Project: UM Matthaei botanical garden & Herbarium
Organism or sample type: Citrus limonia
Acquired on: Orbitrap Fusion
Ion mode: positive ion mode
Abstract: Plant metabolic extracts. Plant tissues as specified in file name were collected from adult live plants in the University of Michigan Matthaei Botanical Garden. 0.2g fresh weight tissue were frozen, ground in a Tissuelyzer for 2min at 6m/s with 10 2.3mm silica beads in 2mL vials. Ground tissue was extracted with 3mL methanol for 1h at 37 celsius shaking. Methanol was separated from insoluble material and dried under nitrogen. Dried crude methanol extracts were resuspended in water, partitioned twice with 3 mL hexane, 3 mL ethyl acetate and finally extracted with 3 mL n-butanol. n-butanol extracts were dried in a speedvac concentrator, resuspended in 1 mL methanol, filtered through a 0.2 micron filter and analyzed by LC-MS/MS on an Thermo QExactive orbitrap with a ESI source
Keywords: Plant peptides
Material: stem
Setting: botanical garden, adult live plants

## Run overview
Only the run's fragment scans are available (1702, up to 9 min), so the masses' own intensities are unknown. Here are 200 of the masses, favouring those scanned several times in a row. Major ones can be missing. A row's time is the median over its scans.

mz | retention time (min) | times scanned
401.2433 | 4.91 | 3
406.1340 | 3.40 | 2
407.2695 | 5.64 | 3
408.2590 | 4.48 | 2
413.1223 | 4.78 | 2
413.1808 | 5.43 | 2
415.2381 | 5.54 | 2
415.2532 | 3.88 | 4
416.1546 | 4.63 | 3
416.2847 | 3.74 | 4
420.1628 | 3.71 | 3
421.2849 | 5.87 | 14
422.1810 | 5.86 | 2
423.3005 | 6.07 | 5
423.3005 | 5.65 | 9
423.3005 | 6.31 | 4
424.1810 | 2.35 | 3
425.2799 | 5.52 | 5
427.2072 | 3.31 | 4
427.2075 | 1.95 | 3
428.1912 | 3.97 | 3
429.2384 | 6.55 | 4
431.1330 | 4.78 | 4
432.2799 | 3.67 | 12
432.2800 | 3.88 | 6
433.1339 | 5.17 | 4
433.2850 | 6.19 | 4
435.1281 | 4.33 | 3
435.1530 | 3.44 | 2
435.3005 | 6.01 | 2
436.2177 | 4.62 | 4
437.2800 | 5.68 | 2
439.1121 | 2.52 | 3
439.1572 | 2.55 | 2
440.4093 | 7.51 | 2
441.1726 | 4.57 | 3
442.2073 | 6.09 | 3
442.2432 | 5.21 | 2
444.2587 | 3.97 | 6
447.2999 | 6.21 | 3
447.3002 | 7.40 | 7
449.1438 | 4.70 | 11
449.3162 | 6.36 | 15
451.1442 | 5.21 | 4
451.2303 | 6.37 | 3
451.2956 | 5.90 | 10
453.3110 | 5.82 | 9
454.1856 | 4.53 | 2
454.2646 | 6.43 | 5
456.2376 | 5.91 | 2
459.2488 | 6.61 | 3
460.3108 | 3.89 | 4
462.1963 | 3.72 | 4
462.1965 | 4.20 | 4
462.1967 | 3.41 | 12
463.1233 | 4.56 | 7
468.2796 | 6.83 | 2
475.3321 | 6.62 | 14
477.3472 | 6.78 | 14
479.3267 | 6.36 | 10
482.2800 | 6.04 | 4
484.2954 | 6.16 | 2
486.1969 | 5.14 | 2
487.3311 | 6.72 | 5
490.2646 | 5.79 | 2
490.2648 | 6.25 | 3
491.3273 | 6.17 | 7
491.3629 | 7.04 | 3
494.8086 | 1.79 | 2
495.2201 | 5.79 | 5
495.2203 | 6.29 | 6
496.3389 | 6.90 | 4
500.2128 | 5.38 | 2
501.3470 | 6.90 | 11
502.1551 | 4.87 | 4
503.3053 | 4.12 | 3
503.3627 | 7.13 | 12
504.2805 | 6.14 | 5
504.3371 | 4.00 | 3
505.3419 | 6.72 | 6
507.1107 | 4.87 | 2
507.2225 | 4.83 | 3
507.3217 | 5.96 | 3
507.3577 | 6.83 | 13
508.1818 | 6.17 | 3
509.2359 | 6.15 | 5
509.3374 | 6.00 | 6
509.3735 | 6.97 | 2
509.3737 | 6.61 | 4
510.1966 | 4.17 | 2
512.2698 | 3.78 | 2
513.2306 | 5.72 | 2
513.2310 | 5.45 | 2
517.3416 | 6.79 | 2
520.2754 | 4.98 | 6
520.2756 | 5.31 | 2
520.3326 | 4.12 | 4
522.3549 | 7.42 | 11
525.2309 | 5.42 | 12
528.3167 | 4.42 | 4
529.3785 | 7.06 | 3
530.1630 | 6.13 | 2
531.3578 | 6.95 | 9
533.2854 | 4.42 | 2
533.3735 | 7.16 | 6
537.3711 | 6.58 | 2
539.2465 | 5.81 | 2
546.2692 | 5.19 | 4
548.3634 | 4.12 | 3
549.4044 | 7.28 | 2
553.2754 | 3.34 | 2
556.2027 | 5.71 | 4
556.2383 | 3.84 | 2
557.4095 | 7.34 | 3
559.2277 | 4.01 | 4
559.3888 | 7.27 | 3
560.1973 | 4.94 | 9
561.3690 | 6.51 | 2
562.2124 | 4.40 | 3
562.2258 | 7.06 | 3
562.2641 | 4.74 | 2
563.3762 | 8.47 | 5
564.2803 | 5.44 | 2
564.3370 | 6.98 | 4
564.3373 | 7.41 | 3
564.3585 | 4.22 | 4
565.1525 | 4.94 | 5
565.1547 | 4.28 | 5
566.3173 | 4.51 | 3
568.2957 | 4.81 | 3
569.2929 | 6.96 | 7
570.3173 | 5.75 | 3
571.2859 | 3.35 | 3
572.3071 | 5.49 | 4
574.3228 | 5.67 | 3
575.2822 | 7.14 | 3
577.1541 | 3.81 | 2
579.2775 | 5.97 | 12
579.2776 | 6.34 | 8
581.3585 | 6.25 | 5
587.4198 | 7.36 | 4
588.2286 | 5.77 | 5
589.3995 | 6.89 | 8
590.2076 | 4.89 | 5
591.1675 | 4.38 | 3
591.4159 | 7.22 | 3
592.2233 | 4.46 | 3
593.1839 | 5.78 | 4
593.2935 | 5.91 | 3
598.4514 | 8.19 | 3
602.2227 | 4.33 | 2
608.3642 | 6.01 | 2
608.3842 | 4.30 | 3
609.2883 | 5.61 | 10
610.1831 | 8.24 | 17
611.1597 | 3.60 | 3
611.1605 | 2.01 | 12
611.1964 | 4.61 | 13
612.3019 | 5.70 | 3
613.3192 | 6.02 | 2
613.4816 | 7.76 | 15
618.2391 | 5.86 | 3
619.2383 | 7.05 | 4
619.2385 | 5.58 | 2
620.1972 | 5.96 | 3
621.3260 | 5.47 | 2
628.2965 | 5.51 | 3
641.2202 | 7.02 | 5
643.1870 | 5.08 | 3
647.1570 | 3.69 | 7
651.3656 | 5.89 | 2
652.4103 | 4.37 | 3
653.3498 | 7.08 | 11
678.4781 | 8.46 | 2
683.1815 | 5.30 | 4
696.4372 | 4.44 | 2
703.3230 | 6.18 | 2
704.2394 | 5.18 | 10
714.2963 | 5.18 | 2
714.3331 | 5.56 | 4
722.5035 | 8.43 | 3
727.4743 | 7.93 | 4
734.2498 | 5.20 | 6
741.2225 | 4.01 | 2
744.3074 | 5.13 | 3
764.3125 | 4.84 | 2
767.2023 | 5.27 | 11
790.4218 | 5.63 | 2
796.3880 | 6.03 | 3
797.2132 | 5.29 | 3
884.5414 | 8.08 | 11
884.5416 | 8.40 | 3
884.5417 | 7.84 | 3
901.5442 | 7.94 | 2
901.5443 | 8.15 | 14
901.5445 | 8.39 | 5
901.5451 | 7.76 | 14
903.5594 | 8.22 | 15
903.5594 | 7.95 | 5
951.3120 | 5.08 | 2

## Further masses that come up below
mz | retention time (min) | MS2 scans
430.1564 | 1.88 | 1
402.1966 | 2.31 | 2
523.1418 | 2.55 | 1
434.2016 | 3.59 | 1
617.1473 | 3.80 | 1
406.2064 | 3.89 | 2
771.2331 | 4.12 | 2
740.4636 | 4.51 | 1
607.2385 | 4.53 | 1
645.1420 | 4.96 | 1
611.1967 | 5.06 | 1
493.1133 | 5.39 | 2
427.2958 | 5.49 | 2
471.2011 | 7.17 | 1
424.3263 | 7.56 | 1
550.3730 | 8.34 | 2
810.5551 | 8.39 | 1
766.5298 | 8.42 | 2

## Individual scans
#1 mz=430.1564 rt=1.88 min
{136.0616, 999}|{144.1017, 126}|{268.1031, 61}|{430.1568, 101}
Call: Tentatively Nc1ncnc2c1ncn2C1OC(CO)C(OC2OC(CO)C(O)C(O)C2O)C1O or a related isomer (C16H23N5O9, [M+H]+).
Ranked candidates for C16H23N5O9 [M+H]+:
Nc1ncnc2c1ncn2C1OC(CO)C(OC2OC(CO)C(O)C(O)C2O)C1O (24%)
Nc1ncnc2c1ncn2C1OC(COC2OC(CO)C(O)C(O)C2O)C(O)C1O (in silico) (7%)
none of these (69%)
Annotated peaks:
136.0616 C5H6N5+
144.1017 C7H14NO2+
268.1031 C9H18NO8+
430.1568 precursor

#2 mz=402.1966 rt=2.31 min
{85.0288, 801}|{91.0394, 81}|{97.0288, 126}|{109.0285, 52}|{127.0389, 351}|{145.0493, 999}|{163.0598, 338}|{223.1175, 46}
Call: Tentatively CCCOC1OC(CO)C(OC2OC(CO)C(O)C(O)C2O)C(O)C1O or a related isomer (C15H28O11, [M+NH4]+). Likely class: Organooxygen compounds.
Ranked candidates for C15H28O11 [M+NH4]+:
CCCOC1OC(CO)C(OC2OC(CO)C(O)C(O)C2O)C(O)C1O (12%)
CCCOC1OC(COC2OC(CO)C(O)C(O)C2O)C(O)C(O)C1O (11%)
none of these (77%)
Annotated peaks:
85.0288 C4H5O2+
91.0394 C3H7O3+
97.0288 C5H5O2+
109.0285 C6H5O2+
127.0389 C6H7O3+
145.0493 C6H9O4+
163.0598 C6H11O5+
223.1175 C9H19O6+

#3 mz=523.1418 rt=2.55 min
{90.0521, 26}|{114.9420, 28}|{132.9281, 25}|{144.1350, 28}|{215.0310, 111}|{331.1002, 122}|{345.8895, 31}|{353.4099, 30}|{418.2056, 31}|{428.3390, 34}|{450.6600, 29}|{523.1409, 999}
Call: Tentatively COc1cc2ccc(=O)oc2cc1OC1OC(COC2OC(C)C(O)C(O)C2O)C(O)C(O)C1O or a related isomer (C22H28O13, [M+Na]+).

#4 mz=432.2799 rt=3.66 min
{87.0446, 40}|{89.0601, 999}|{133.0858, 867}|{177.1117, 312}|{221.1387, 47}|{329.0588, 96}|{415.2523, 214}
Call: Likely Nonaethylene glycol, OCCOCCOCCOCCOCCOCCOCCOCCOCCO (C18H38O10, [M+NH4]+).
Ranked candidates for C18H38O10 [M+NH4]+:
Nonaethylene glycol, OCCOCCOCCOCCOCCOCCOCCOCCOCCO (88%)
none of these (12%)
Annotated peaks:
87.0446 C4H7O2+
89.0601 C4H9O2+ (piece *CCOCCO)
133.0858 C6H13O3+ (piece *CCOCCOCCO)
177.1117 C8H17O4+ (piece *CCOCCOCCOCCO)
221.1387 C10H21O5+ (piece *CCOCCOCCOCCOCCO)

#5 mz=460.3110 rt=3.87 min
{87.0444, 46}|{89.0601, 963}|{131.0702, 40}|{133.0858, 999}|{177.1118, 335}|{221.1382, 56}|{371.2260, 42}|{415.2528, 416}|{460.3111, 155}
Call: [M+NH4]+ of C20H42O10; best candidate, uncertain: PEG-10EO, CCOCCOCCOCCOCCOCCOCCOCCOCCOCCO.
Ranked candidates for C20H42O10 [M+NH4]+:
PEG-10EO, CCOCCOCCOCCOCCOCCOCCOCCOCCOCCO (55%)
none of these (45%)
Annotated peaks:
87.0444 C4H7O2+
89.0601 C4H9O2+
131.0702 C6H11O3+
133.0858 C6H13O3+
177.1118 C8H17O4+
221.1382 C10H21O5+
415.2528 C18H39O10+ (loss of C2H7N)
460.3111 precursor

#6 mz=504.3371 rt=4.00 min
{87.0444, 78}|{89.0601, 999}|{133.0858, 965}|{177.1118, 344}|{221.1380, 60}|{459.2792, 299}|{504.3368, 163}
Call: [M+NH4]+ of C22H46O11; best candidate, uncertain: CCOCCOCCOCCOCCOCCOCCOCCOCCOCCOCCO.
Ranked candidates for C22H46O11 [M+NH4]+:
CCOCCOCCOCCOCCOCCOCCOCCOCCOCCOCCO (64%)
OCCOCCOCCOCCOCCCCOCCOCCOCCOCCOCCO (3%)
none of these (33%)
Annotated peaks:
87.0444 C4H7O2+
89.0601 C4H9O2+
133.0858 C6H13O3+
177.1118 C8H17O4+
221.1380 C10H21O5+
459.2792 C20H43O11+ (loss of C2H7N)
504.3368 precursor

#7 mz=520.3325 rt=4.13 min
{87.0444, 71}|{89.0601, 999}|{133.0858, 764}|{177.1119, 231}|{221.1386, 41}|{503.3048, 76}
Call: undecaethylene glycol, C22H46O12, [M+NH4]+, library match (level 2). SMILES O(CCOCCOCCO)CCOCCOCCOCCOCCOCCOCCOCCO. Compound class: Organic oxygen compounds > Organooxygen compounds.
Annotated peaks:
87.0444 C4H7O2+
89.0601 C4H9O2+ (piece *CCOCCO)
133.0858 C6H13O3+ (piece *CCOCCOCCO)
177.1119 C8H17O4+ (piece *CCOCCOCCOCCO)
221.1386 C10H21O5+ (piece *CCOCCOCCOCCOCCO)

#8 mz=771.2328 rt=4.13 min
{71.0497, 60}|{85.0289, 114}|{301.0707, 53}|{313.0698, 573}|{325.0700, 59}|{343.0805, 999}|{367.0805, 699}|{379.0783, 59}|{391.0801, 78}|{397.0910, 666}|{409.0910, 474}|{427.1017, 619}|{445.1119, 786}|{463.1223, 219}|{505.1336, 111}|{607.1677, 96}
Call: Tentatively 7-O-[alpha-rhamnosyl-(1->2)-glucosyl]isoscoparin, COc1cc(-c2cc(=O)c3c(O)c(C4OC(CO)C(O)C(O)C4O)c(OC4OC(CO)C(O)C(O)C4OC4OC(C)C(O)C(O)C4O)cc3o2)ccc1O or a related isomer (C34H42O20, [M+H]+). Likely class: Flavonoids.
Annotated peaks:
71.0497 C4H7O+
85.0289 C4H5O2+
301.0707 C16H13O6+
325.0700 C18H13O6+
343.0805 C18H15O7+
367.0805 C20H15O7+
397.0910 C21H17O8+
409.0910 C22H17O8+
427.1017 C22H19O9+
445.1119 C22H21O10+
505.1336 C24H25O12+
607.1677 C28H31O15+

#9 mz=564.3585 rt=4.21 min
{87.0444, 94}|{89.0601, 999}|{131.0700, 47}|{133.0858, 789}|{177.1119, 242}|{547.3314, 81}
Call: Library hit: dodecaethylene glycol; C24H50O13; [M+NH4]+; OCCOCCOCCOCCOCCOCCOCCOCCOCCOCCOCCOCCO.
Annotated peaks:
87.0444 C4H7O2+
89.0601 C4H9O2+ (piece *CCOCCO)
131.0700 C6H11O3+
133.0858 C6H13O3+ (piece *CCOCCOCCO)
177.1119 C8H17O4+ (piece *CCOCCOCCOCCO)
547.3314 C24H51O13+ (loss of NH3)

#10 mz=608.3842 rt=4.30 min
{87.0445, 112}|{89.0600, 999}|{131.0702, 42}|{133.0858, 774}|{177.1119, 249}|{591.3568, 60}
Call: C26H54O14, [M+NH4]+: HO-PEG13-OH or an isomer (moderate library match). OCCOCCOCCOCCOCCOCCOCCOCCOCCOCCOCCOCCOCCO.
Annotated peaks:
87.0445 C4H7O2+
89.0600 C4H9O2+
133.0858 C6H13O3+
177.1119 C8H17O4+

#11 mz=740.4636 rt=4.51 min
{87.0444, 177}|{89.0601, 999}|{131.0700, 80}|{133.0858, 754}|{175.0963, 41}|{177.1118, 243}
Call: Likely HO-PEG16-OH, OCCOCCOCCOCCOCCOCCOCCOCCOCCOCCOCCOCCOCCOCCOCCOCCO (C32H66O17, [M+NH4]+). Likely class: Organooxygen compounds.
Ranked candidates for C32H66O17 [M+NH4]+:
HO-PEG16-OH, OCCOCCOCCOCCOCCOCCOCCOCCOCCOCCOCCOCCOCCOCCOCCOCCO (84%)
none of these (16%)
Annotated peaks:
87.0444 C4H7O2+
89.0601 C4H9O2+ (piece *CCOCCO)
131.0700 C6H11O3+
133.0858 C6H13O3+ (piece *CCOCCOCCO)
175.0963 C8H15O4+
177.1118 C8H17O4+ (piece *CCOCCOCCOCCO)

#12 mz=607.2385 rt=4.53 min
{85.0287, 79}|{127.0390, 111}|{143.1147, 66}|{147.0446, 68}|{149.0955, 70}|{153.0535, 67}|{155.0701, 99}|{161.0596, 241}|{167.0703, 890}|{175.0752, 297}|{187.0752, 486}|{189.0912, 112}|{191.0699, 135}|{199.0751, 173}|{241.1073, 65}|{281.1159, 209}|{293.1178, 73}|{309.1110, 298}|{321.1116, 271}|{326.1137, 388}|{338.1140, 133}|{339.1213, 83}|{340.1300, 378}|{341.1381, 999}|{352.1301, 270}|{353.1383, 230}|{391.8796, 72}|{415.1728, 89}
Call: Tentatively Woorenoside II, COc1cc(C2Oc3c(OC)cc(C=CCOC4OC(CO)C(O)C(O)C4O)cc3C2COC(C)=O)cc(OC)c1OC or a related isomer (C30H38O13, [M+H]+). Likely class: 2-arylbenzofuran flavonoids.
Annotated peaks:
85.0287 C4H5O2+
127.0390 C6H7O3+
147.0446 C9H7O2+
149.0955 C10H13O+
155.0701 C8H11O3+
161.0596 C10H9O2+
167.0703 C9H11O3+
175.0752 C11H11O2+
187.0752 C12H11O2+
189.0912 C12H13O2+
191.0699 C11H11O3+
199.0751 C13H11O2+
241.1073 C12H17O5+
293.1178 C19H17O3+
321.1116 C20H17O4+
340.1300 C20H20O5+•
341.1381 C20H21O5+
352.1301 C21H20O5+•
353.1383 C21H21O5+

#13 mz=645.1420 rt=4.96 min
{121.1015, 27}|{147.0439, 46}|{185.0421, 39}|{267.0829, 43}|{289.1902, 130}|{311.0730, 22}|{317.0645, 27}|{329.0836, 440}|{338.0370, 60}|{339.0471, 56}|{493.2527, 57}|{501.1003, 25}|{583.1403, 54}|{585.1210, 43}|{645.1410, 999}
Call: Tentatively COc1cc(-c2oc3cc(O)cc(O)c3c(=O)c2OC2OC(COC(=O)CC(C)(O)CC(=O)O)C(O)C(O)C2O)ccc1O or a related isomer (C28H30O16, [M+Na]+).
Annotated peaks:
121.1015 C9H13+
147.0439 C9H7O2+
185.0421 C6H10NaO5+
311.0730 C12H16NaO8+
317.0645 C14H14NaO7+
329.0836 C12H18NaO9+
339.0471 C16H12NaO7+
501.1003 C22H22NaO12+
585.1210 C26H26NaO14+ (loss of C2H4O2)
645.1410 precursor

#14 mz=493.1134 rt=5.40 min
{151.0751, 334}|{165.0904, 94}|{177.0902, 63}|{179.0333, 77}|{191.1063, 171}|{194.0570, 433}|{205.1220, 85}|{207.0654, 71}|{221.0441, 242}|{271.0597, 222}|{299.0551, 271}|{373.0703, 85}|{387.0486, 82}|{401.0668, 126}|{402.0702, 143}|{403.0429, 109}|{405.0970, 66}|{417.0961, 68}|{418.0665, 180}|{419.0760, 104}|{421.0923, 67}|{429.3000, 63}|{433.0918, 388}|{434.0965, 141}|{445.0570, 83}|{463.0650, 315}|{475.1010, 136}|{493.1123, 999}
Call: Tentatively Moellendorffilin, COc1c2c(c3ccoc3c1OC)OC(=O)C1C3C(=O)Oc4c(c(OC)c(OC)c5occc45)C3C21 or a related isomer (C26H20O10, [M+H]+).
Ranked candidates for C26H20O10 [M+H]+:
Moellendorffilin, COc1c2c(c3ccoc3c1OC)OC(=O)C1C3C(=O)Oc4c(c(OC)c(OC)c5occc45)C3C21 (37%)
none of these (63%)
Annotated peaks:
151.0751 C9H11O2+
165.0904 C10H13O2+
177.0902 C11H13O2+
179.0333 C9H7O4+
194.0570 C10H10O4+•
207.0654 C11H11O4+
221.0441 C11H9O5+
271.0597 C15H11O5+
299.0551 C16H11O6+
373.0703 C22H13O6+
401.0668 C23H13O7+ (loss of C3H8O3)
405.0970 C23H17O7+ (loss of C3H4O3)
417.0961 C24H17O7+ (loss of C2H4O3)
419.0760 C23H15O8+ (loss of C3H6O2)
421.0923 C23H17O8+ (loss of C3H4O2)
433.0918 C24H17O8+ (loss of C2H4O2)
445.0570 C24H13O9+
463.0650 C24H15O10+ (loss of C2H6)
493.1123 precursor

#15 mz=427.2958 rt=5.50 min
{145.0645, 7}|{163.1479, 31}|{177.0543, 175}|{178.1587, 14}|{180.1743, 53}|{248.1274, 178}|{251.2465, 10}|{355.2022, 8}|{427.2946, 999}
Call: Tentatively COc1cc(C=CC(=O)NCCCCNC23CC4CC(C)(CC(C)(C4)C2)C3)ccc1O or a related isomer (C26H38N2O3, [M+H]+). Likely class: Cinnamic acids and derivatives.
Ranked candidates for C26H38N2O3 [M+H]+:
COc1cc(C=CC(=O)NCCCCNC23CC4CC(C)(CC(C)(C4)C2)C3)ccc1O (39%)
none of these (61%)
Annotated peaks:
145.0645 C10H9O+
163.1479 C12H19+
177.0543 C10H9O3+
178.1587 C12H20N+
180.1743 C12H22N+
248.1274 C14H18NO3+
355.2022 C21H27N2O3+ (loss of C5H12)
427.2946 precursor

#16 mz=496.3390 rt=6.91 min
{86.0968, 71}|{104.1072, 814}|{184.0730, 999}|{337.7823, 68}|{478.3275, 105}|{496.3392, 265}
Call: Lipid: LPC 16:0 (C24H50NO7P, [M+H]+). The spectrum gives chain length, not branching or attachment site.
Annotated peaks:
86.0968 C5H12N+
104.1072 C5H14NO+
184.0730 C5H15NO4P+
496.3392 precursor

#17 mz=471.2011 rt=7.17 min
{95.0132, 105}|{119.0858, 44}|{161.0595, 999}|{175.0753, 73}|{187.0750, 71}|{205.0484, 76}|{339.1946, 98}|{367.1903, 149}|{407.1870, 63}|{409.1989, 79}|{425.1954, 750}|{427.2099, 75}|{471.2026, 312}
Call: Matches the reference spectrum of Limonin. Formula C26H30O8, ion [M+H]+, structure CC1(C)OC2CC(=O)OCC23C1CC(=O)C1(C)C3CCC2(C)C(c3ccoc3)OC(=O)C3OC321.
Annotated peaks:
95.0132 C5H3O2+
119.0858 C9H11+
161.0595 C10H9O2+
175.0753 C11H11O2+
187.0750 C12H11O2+
367.1903 C23H27O4+
407.1870 C25H27O5+ (loss of CH2O2 + H2O)
425.1954 C25H29O6+ (loss of CH2O2)
471.2026 precursor

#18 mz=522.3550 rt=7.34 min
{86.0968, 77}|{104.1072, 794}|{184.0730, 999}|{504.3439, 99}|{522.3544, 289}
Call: lysophosphatidylcholine; LPC 18:1; C26H52NO7P; [M+H]+.
Annotated peaks:
86.0968 C5H12N+
104.1072 C5H14NO+
184.0730 C5H15NO4P+
504.3439 C26H51NO6P+ (loss of H2O)
522.3544 precursor

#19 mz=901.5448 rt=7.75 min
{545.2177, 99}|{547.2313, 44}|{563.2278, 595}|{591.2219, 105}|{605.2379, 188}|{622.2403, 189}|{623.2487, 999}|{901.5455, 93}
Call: Tentatively C=CC1=C(C)C2=NC1=CC1=NC(=C(CC)C1=CO)C=c1[nH]c3c(c1C)C(=O)C(O)(C(=O)OC)C=3C1=NC(=C2)C(C)C1CCC(=O)OCC=C(C)CCCC(C)CCCC(C)CCCC(C)C or a related isomer (C55H72N4O7, [M+H]+).
Annotated peaks:
545.2177 C33H29N4O4+
563.2278 C33H31N4O5+
623.2487 C35H35N4O7+
901.5455 precursor

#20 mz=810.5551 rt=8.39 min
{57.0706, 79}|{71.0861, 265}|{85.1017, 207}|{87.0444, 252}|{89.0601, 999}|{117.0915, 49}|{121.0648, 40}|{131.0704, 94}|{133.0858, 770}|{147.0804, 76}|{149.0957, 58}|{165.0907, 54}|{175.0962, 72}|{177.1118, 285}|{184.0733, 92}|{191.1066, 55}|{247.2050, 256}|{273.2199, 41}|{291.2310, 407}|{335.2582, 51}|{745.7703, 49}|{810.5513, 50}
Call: Tentatively CCCCCCCCCc1ccc(OCCOCCOCCOCCOCCOCCOCCOCCOCCOCCOCCOCCOCCO)cc1 or a related isomer (C41H76O14, [M+NH4]+).
Ranked candidates for C41H76O14 [M+NH4]+:
CCCCCCCCCc1ccc(OCCOCCOCCOCCOCCOCCOCCOCCOCCOCCOCCOCCOCCO)cc1 (23%)
CCCCCCC(C)(C)c1ccc(OCCOCCOCCOCCOCCOCCOCCOCCOCCOCCOCCOCCOCCO)cc1 (5%)
CCC(C)CCC(CC)c1ccc(OCCOCCOCCOCCOCCOCCOCCOCCOCCOCCOCCOCCOCCO)cc1 (5%)
CCCCCC(C)(CC)c1ccc(OCCOCCOCCOCCOCCOCCOCCOCCOCCOCCOCCOCCOCCO)cc1 (3%)
none of these (64%)
Annotated peaks:
57.0706 C4H9+
71.0861 C5H11+
85.1017 C6H13+
87.0444 C4H7O2+
89.0601 C4H9O2+
117.0915 C6H13O2+
121.0648 C8H9O+
131.0704 C6H11O3+
133.0858 C6H13O3+
147.0804 C10H11O+
149.0957 C10H13O+
165.0907 C10H13O2+
175.0962 C8H15O4+
177.1118 C8H17O4+
191.1066 C12H15O2+
247.2050 C17H27O+
335.2582 C21H35O3+
810.5513 precursor

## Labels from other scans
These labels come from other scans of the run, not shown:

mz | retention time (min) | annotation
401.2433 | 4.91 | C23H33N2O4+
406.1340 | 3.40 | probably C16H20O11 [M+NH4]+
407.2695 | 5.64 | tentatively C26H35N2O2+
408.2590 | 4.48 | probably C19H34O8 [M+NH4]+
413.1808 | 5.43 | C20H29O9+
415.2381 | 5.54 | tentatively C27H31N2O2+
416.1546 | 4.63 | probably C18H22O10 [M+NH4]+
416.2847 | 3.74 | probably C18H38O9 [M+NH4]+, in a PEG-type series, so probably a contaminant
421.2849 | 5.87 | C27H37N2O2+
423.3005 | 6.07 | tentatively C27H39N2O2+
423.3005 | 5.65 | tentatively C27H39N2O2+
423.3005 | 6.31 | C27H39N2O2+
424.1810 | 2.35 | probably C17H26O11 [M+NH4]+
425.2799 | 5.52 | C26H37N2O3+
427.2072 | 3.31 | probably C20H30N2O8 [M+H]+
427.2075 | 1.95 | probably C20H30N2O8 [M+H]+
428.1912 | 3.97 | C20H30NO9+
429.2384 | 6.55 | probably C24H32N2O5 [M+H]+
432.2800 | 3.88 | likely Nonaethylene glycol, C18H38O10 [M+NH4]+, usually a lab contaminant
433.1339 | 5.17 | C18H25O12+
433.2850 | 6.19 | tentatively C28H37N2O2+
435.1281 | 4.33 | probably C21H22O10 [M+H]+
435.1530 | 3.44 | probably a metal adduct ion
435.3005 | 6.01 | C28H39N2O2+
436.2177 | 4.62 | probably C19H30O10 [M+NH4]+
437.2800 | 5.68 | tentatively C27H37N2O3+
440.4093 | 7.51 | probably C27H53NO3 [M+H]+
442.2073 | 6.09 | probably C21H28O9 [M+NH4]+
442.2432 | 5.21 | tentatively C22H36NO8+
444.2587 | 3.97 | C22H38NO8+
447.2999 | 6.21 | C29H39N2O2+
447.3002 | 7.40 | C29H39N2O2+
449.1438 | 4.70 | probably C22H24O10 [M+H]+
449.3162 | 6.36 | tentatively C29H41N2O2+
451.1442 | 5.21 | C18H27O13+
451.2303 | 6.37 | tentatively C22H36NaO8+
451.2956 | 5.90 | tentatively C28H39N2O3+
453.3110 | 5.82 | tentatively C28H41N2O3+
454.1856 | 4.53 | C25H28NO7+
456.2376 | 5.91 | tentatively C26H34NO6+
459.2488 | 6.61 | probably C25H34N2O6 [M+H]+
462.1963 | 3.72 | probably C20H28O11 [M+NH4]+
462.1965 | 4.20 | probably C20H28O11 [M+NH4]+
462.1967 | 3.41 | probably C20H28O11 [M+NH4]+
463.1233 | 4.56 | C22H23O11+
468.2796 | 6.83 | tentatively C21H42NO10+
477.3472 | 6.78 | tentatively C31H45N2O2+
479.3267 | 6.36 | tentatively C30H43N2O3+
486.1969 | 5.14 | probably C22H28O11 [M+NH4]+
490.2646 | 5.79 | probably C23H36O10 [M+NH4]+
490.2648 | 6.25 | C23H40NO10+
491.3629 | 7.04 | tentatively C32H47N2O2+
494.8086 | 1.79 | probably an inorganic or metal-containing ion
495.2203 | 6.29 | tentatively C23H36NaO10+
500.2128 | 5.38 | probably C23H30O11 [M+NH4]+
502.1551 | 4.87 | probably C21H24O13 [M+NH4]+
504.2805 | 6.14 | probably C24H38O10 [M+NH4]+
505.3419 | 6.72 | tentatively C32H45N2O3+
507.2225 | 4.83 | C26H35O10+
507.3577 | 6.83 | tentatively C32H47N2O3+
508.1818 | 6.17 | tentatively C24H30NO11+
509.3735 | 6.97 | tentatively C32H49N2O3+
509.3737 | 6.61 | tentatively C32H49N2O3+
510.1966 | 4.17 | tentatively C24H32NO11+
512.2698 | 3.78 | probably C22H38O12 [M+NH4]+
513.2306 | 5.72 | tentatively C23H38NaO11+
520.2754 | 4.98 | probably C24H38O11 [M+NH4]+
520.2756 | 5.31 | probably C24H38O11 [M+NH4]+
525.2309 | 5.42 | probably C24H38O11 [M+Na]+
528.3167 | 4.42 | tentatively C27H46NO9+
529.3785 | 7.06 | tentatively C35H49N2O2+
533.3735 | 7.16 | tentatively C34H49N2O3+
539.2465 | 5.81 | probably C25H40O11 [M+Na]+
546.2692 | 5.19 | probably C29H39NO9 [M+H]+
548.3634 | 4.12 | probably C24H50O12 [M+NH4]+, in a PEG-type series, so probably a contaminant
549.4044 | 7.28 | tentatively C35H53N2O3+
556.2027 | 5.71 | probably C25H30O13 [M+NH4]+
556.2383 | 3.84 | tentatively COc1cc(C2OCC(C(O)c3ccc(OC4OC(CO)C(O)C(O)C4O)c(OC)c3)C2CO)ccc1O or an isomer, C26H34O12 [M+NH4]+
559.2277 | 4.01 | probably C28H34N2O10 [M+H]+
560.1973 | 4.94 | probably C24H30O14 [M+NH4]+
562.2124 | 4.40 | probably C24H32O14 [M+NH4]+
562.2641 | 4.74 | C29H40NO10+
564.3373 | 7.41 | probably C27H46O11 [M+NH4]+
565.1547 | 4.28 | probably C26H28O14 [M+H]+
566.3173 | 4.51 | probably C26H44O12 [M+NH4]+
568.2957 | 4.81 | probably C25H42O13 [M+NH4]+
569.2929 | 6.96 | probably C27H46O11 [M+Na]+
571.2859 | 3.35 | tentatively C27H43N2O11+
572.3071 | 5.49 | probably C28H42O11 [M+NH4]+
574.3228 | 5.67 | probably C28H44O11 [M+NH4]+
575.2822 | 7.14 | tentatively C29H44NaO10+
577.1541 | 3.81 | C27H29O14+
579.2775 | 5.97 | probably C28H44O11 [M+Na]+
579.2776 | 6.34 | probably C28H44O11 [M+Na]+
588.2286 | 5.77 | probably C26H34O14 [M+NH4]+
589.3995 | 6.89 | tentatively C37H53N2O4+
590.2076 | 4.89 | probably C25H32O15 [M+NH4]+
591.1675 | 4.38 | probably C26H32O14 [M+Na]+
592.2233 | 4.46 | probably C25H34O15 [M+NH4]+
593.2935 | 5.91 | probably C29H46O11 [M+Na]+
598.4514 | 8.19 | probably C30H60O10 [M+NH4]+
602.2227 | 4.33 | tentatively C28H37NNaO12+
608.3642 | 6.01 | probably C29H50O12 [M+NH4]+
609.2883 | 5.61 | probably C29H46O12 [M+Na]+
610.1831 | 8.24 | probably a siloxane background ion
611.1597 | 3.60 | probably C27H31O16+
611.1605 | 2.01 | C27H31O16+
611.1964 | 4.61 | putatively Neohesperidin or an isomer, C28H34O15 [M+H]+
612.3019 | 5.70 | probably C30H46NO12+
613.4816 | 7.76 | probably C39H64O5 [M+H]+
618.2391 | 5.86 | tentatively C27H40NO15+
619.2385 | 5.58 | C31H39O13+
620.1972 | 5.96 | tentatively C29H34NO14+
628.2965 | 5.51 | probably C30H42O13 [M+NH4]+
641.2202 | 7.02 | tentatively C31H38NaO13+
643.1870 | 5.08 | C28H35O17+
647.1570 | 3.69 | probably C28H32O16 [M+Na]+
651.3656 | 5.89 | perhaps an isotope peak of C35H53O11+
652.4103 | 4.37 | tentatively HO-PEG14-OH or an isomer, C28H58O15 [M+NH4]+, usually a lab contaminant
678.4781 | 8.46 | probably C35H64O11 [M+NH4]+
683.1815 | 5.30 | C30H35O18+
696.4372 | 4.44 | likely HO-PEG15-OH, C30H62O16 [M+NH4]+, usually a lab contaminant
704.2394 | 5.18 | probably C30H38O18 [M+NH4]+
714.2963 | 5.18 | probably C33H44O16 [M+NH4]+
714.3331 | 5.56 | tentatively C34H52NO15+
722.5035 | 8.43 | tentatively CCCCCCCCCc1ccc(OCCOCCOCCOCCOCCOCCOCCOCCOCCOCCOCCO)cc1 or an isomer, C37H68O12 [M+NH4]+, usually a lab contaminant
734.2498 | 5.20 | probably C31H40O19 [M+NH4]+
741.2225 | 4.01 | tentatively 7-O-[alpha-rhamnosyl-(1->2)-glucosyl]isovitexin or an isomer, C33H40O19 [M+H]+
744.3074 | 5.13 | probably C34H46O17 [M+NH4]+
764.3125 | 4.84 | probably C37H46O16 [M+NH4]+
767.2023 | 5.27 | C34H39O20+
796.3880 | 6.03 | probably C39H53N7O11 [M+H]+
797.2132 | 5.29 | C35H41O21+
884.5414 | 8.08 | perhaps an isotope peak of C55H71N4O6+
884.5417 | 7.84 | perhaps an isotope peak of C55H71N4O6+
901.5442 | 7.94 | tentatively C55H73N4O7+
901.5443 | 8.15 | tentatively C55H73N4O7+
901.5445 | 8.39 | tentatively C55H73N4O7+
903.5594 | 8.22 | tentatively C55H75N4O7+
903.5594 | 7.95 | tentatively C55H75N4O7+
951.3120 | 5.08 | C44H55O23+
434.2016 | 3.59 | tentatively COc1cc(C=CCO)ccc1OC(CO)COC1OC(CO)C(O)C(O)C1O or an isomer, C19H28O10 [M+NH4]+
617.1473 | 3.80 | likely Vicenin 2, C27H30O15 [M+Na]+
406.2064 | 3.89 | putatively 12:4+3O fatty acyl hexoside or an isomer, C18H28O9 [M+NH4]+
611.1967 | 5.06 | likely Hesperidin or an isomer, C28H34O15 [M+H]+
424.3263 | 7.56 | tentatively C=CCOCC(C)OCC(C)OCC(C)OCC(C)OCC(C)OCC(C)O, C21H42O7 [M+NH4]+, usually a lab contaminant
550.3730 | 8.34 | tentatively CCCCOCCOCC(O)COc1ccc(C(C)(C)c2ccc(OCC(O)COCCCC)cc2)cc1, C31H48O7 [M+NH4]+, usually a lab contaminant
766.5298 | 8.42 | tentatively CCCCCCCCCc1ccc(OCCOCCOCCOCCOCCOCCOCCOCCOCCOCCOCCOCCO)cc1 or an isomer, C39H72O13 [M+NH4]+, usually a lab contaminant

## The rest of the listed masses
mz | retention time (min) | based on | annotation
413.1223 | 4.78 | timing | probably [M+H-2H2O]+ of the molecule that gives 449.1438 (C22H24O10)
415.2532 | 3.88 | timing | probably [M+H]+ of the molecule that gives 432.2800 (likely Nonaethylene glycol), usually a lab contaminant
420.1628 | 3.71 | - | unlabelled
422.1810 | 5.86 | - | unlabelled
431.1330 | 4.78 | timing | probably [M+H-H2O]+ of the molecule that gives 449.1438 (C22H24O10)
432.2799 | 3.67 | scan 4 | likely Nonaethylene glycol, C18H38O10 [M+NH4]+, usually a lab contaminant
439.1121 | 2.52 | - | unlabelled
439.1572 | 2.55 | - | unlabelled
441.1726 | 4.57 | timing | probably [M+Na]+ of the molecule that gives 436.2177 (C19H30O10)
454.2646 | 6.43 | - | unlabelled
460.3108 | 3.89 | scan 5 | tentatively PEG-10EO, C20H42O10 [M+NH4]+, usually a lab contaminant
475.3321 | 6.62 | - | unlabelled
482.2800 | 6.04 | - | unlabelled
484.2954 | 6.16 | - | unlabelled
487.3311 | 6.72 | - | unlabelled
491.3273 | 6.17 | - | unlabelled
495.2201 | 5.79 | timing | probably [M+Na]+ of the molecule that gives 490.2646 (C23H36O10)
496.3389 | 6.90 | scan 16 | LPC 16:0, C24H50NO7P [M+H]+
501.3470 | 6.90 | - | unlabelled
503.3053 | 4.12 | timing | probably [M+H]+ of the molecule that gives 520.3326 (putatively undecaethylene glycol), usually a lab contaminant
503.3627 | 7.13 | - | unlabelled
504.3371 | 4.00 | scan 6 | tentatively CCOCCOCCOCCOCCOCCOCCOCCOCCOCCOCCO, C22H46O11 [M+NH4]+, usually a lab contaminant
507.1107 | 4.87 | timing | probably [M+Na]+ of the molecule that gives 502.1551 (C21H24O13)
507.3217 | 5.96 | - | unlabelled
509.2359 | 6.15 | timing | probably [M+Na]+ of the molecule that gives 504.2805 (C24H38O10)
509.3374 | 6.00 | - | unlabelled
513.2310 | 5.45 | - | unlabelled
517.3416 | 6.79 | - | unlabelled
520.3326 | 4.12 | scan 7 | putatively undecaethylene glycol, C22H46O12 [M+NH4]+, usually a lab contaminant
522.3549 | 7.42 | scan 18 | LPC 18:1, C26H52NO7P [M+H]+
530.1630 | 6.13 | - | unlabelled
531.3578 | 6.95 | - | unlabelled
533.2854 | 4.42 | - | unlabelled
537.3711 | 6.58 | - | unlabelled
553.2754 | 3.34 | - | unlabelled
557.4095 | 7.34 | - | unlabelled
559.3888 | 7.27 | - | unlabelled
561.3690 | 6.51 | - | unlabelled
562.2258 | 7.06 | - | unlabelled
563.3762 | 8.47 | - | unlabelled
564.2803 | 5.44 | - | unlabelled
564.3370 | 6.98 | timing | probably [M+NH4]+ of the molecule that gives 569.2929 (C27H46O11)
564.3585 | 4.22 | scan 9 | putatively dodecaethylene glycol, C24H50O13 [M+NH4]+, usually a lab contaminant
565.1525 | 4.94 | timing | probably [M+Na]+ of the molecule that gives 560.1973 (C24H30O14)
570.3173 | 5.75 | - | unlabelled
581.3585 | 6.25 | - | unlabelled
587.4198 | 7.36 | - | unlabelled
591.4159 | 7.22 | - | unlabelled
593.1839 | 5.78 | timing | probably [M+Na]+ of the molecule that gives 588.2286 (C26H34O14)
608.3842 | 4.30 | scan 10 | tentatively HO-PEG13-OH or an isomer, C26H54O14 [M+NH4]+, usually a lab contaminant
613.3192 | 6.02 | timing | probably [M+Na]+ of the molecule that gives 608.3642 (C29H50O12)
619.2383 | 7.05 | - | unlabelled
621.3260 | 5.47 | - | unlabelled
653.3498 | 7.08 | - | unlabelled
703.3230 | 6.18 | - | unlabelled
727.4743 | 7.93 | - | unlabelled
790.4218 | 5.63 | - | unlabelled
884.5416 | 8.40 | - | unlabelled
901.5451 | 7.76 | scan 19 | tentatively C=CC1=C(C)C2=NC1=CC1=NC(=C(CC)C1=CO)C=c1[nH]c3c(c1C)C(=O)C(O)(C(=O)OC)C=3C1=NC(=C2)C(C)C1CCC(=O)OCC=C(C)CCCC(C)CCCC(C)CCCC(C)C or an isomer, C55H72N4O7 [M+H]+
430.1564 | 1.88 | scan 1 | tentatively Nc1ncnc2c1ncn2C1OC(CO)C(OC2OC(CO)C(O)C(O)C2O)C1O or an isomer, C16H23N5O9 [M+H]+
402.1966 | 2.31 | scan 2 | tentatively CCCOC1OC(CO)C(OC2OC(CO)C(O)C(O)C2O)C(O)C1O or an isomer, C15H28O11 [M+NH4]+
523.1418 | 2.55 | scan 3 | tentatively COc1cc2ccc(=O)oc2cc1OC1OC(COC2OC(C)C(O)C(O)C2O)C(O)C(O)C1O or an isomer, C22H28O13 [M+Na]+
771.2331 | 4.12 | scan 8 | tentatively 7-O-[alpha-rhamnosyl-(1->2)-glucosyl]isoscoparin or an isomer, C34H42O20 [M+H]+
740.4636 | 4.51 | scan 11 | likely HO-PEG16-OH, C32H66O17 [M+NH4]+, usually a lab contaminant
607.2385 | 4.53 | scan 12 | tentatively Woorenoside II or an isomer, C30H38O13 [M+H]+
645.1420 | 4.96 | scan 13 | tentatively COc1cc(-c2oc3cc(O)cc(O)c3c(=O)c2OC2OC(COC(=O)CC(C)(O)CC(=O)O)C(O)C(O)C2O)ccc1O or an isomer, C28H30O16 [M+Na]+
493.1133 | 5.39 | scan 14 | tentatively Moellendorffilin or an isomer, C26H20O10 [M+H]+
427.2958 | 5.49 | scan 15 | tentatively COc1cc(C=CC(=O)NCCCCNC23CC4CC(C)(CC(C)(C4)C2)C3)ccc1O or an isomer, C26H38N2O3 [M+H]+
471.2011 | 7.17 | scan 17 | putatively Limonin, C26H30O8 [M+H]+
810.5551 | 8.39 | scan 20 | tentatively CCCCCCCCCc1ccc(OCCOCCOCCOCCOCCOCCOCCOCCOCCOCCOCCOCCOCCO)cc1 or an isomer, C41H76O14 [M+NH4]+, usually a lab contaminant

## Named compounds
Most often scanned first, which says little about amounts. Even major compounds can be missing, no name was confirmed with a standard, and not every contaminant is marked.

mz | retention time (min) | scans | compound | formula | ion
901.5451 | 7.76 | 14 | tentatively C=CC1=C(C)C2=NC1=CC1=NC(=C(CC)C1=CO)C=c1[nH]c3c(c1C)C(=O)C(O)(C(=O)OC)C=3C1=NC(=C2)C(C)C1CCC(=O)OCC=C(C)CCCC(C)CCCC(C)CCCC(C)C or an isomer | C55H72N4O7 | [M+H]+
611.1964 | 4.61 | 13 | putatively Neohesperidin or an isomer | C28H34O15 | [M+H]+
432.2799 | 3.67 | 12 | likely Nonaethylene glycol, usually a lab contaminant | C18H38O10 | [M+NH4]+
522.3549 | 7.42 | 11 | LPC 18:1 | C26H52NO7P | [M+H]+
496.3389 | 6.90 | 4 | LPC 16:0 | C24H50NO7P | [M+H]+
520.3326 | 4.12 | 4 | putatively undecaethylene glycol, usually a lab contaminant | C22H46O12 | [M+NH4]+
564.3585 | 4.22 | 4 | putatively dodecaethylene glycol, usually a lab contaminant | C24H50O13 | [M+NH4]+
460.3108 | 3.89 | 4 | tentatively PEG-10EO, usually a lab contaminant | C20H42O10 | [M+NH4]+
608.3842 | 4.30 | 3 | tentatively HO-PEG13-OH or an isomer, usually a lab contaminant | C26H54O14 | [M+NH4]+
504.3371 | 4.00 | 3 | tentatively CCOCCOCCOCCOCCOCCOCCOCCOCCOCCOCCO, usually a lab contaminant | C22H46O11 | [M+NH4]+
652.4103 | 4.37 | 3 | tentatively HO-PEG14-OH or an isomer, usually a lab contaminant | C28H58O15 | [M+NH4]+
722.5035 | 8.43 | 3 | tentatively CCCCCCCCCc1ccc(OCCOCCOCCOCCOCCOCCOCCOCCOCCOCCOCCO)cc1 or an isomer, usually a lab contaminant | C37H68O12 | [M+NH4]+
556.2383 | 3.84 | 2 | tentatively COc1cc(C2OCC(C(O)c3ccc(OC4OC(CO)C(O)C(O)C4O)c(OC)c3)C2CO)ccc1O or an isomer | C26H34O12 | [M+NH4]+
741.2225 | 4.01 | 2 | tentatively 7-O-[alpha-rhamnosyl-(1->2)-glucosyl]isovitexin or an isomer | C33H40O19 | [M+H]+
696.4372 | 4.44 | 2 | likely HO-PEG15-OH, usually a lab contaminant | C30H62O16 | [M+NH4]+
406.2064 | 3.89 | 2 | putatively 12:4+3O fatty acyl hexoside or an isomer | C18H28O9 | [M+NH4]+
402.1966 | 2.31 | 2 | tentatively CCCOC1OC(CO)C(OC2OC(CO)C(O)C(O)C2O)C(O)C1O or an isomer | C15H28O11 | [M+NH4]+
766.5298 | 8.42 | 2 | tentatively CCCCCCCCCc1ccc(OCCOCCOCCOCCOCCOCCOCCOCCOCCOCCOCCOCCO)cc1 or an isomer, usually a lab contaminant | C39H72O13 | [M+NH4]+
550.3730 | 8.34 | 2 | tentatively CCCCOCCOCC(O)COc1ccc(C(C)(C)c2ccc(OCC(O)COCCCC)cc2)cc1, usually a lab contaminant | C31H48O7 | [M+NH4]+
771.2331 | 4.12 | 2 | tentatively 7-O-[alpha-rhamnosyl-(1->2)-glucosyl]isoscoparin or an isomer | C34H42O20 | [M+H]+
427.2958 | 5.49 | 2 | tentatively COc1cc(C=CC(=O)NCCCCNC23CC4CC(C)(CC(C)(C4)C2)C3)ccc1O or an isomer | C26H38N2O3 | [M+H]+
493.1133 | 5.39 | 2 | tentatively Moellendorffilin or an isomer | C26H20O10 | [M+H]+
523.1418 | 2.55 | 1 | tentatively COc1cc2ccc(=O)oc2cc1OC1OC(COC2OC(C)C(O)C(O)C2O)C(O)C(O)C1O or an isomer | C22H28O13 | [M+Na]+
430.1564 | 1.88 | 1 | tentatively Nc1ncnc2c1ncn2C1OC(CO)C(OC2OC(CO)C(O)C(O)C2O)C1O or an isomer | C16H23N5O9 | [M+H]+
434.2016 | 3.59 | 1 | tentatively COc1cc(C=CCO)ccc1OC(CO)COC1OC(CO)C(O)C(O)C1O or an isomer | C19H28O10 | [M+NH4]+
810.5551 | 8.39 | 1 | tentatively CCCCCCCCCc1ccc(OCCOCCOCCOCCOCCOCCOCCOCCOCCOCCOCCOCCOCCO)cc1 or an isomer, usually a lab contaminant | C41H76O14 | [M+NH4]+
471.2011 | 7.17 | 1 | putatively Limonin | C26H30O8 | [M+H]+
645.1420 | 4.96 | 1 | tentatively COc1cc(-c2oc3cc(O)cc(O)c3c(=O)c2OC2OC(COC(=O)CC(C)(O)CC(=O)O)C(O)C(O)C2O)ccc1O or an isomer | C28H30O16 | [M+Na]+
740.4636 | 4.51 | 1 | likely HO-PEG16-OH, usually a lab contaminant | C32H66O17 | [M+NH4]+
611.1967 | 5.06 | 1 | likely Hesperidin or an isomer | C28H34O15 | [M+H]+
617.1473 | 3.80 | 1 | likely Vicenin 2 | C27H30O15 | [M+Na]+
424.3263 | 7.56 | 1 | tentatively C=CCOCC(C)OCC(C)OCC(C)OCC(C)OCC(C)OCC(C)O, usually a lab contaminant | C21H42O7 | [M+NH4]+
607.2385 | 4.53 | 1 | tentatively Woorenoside II or an isomer | C30H38O13 | [M+H]+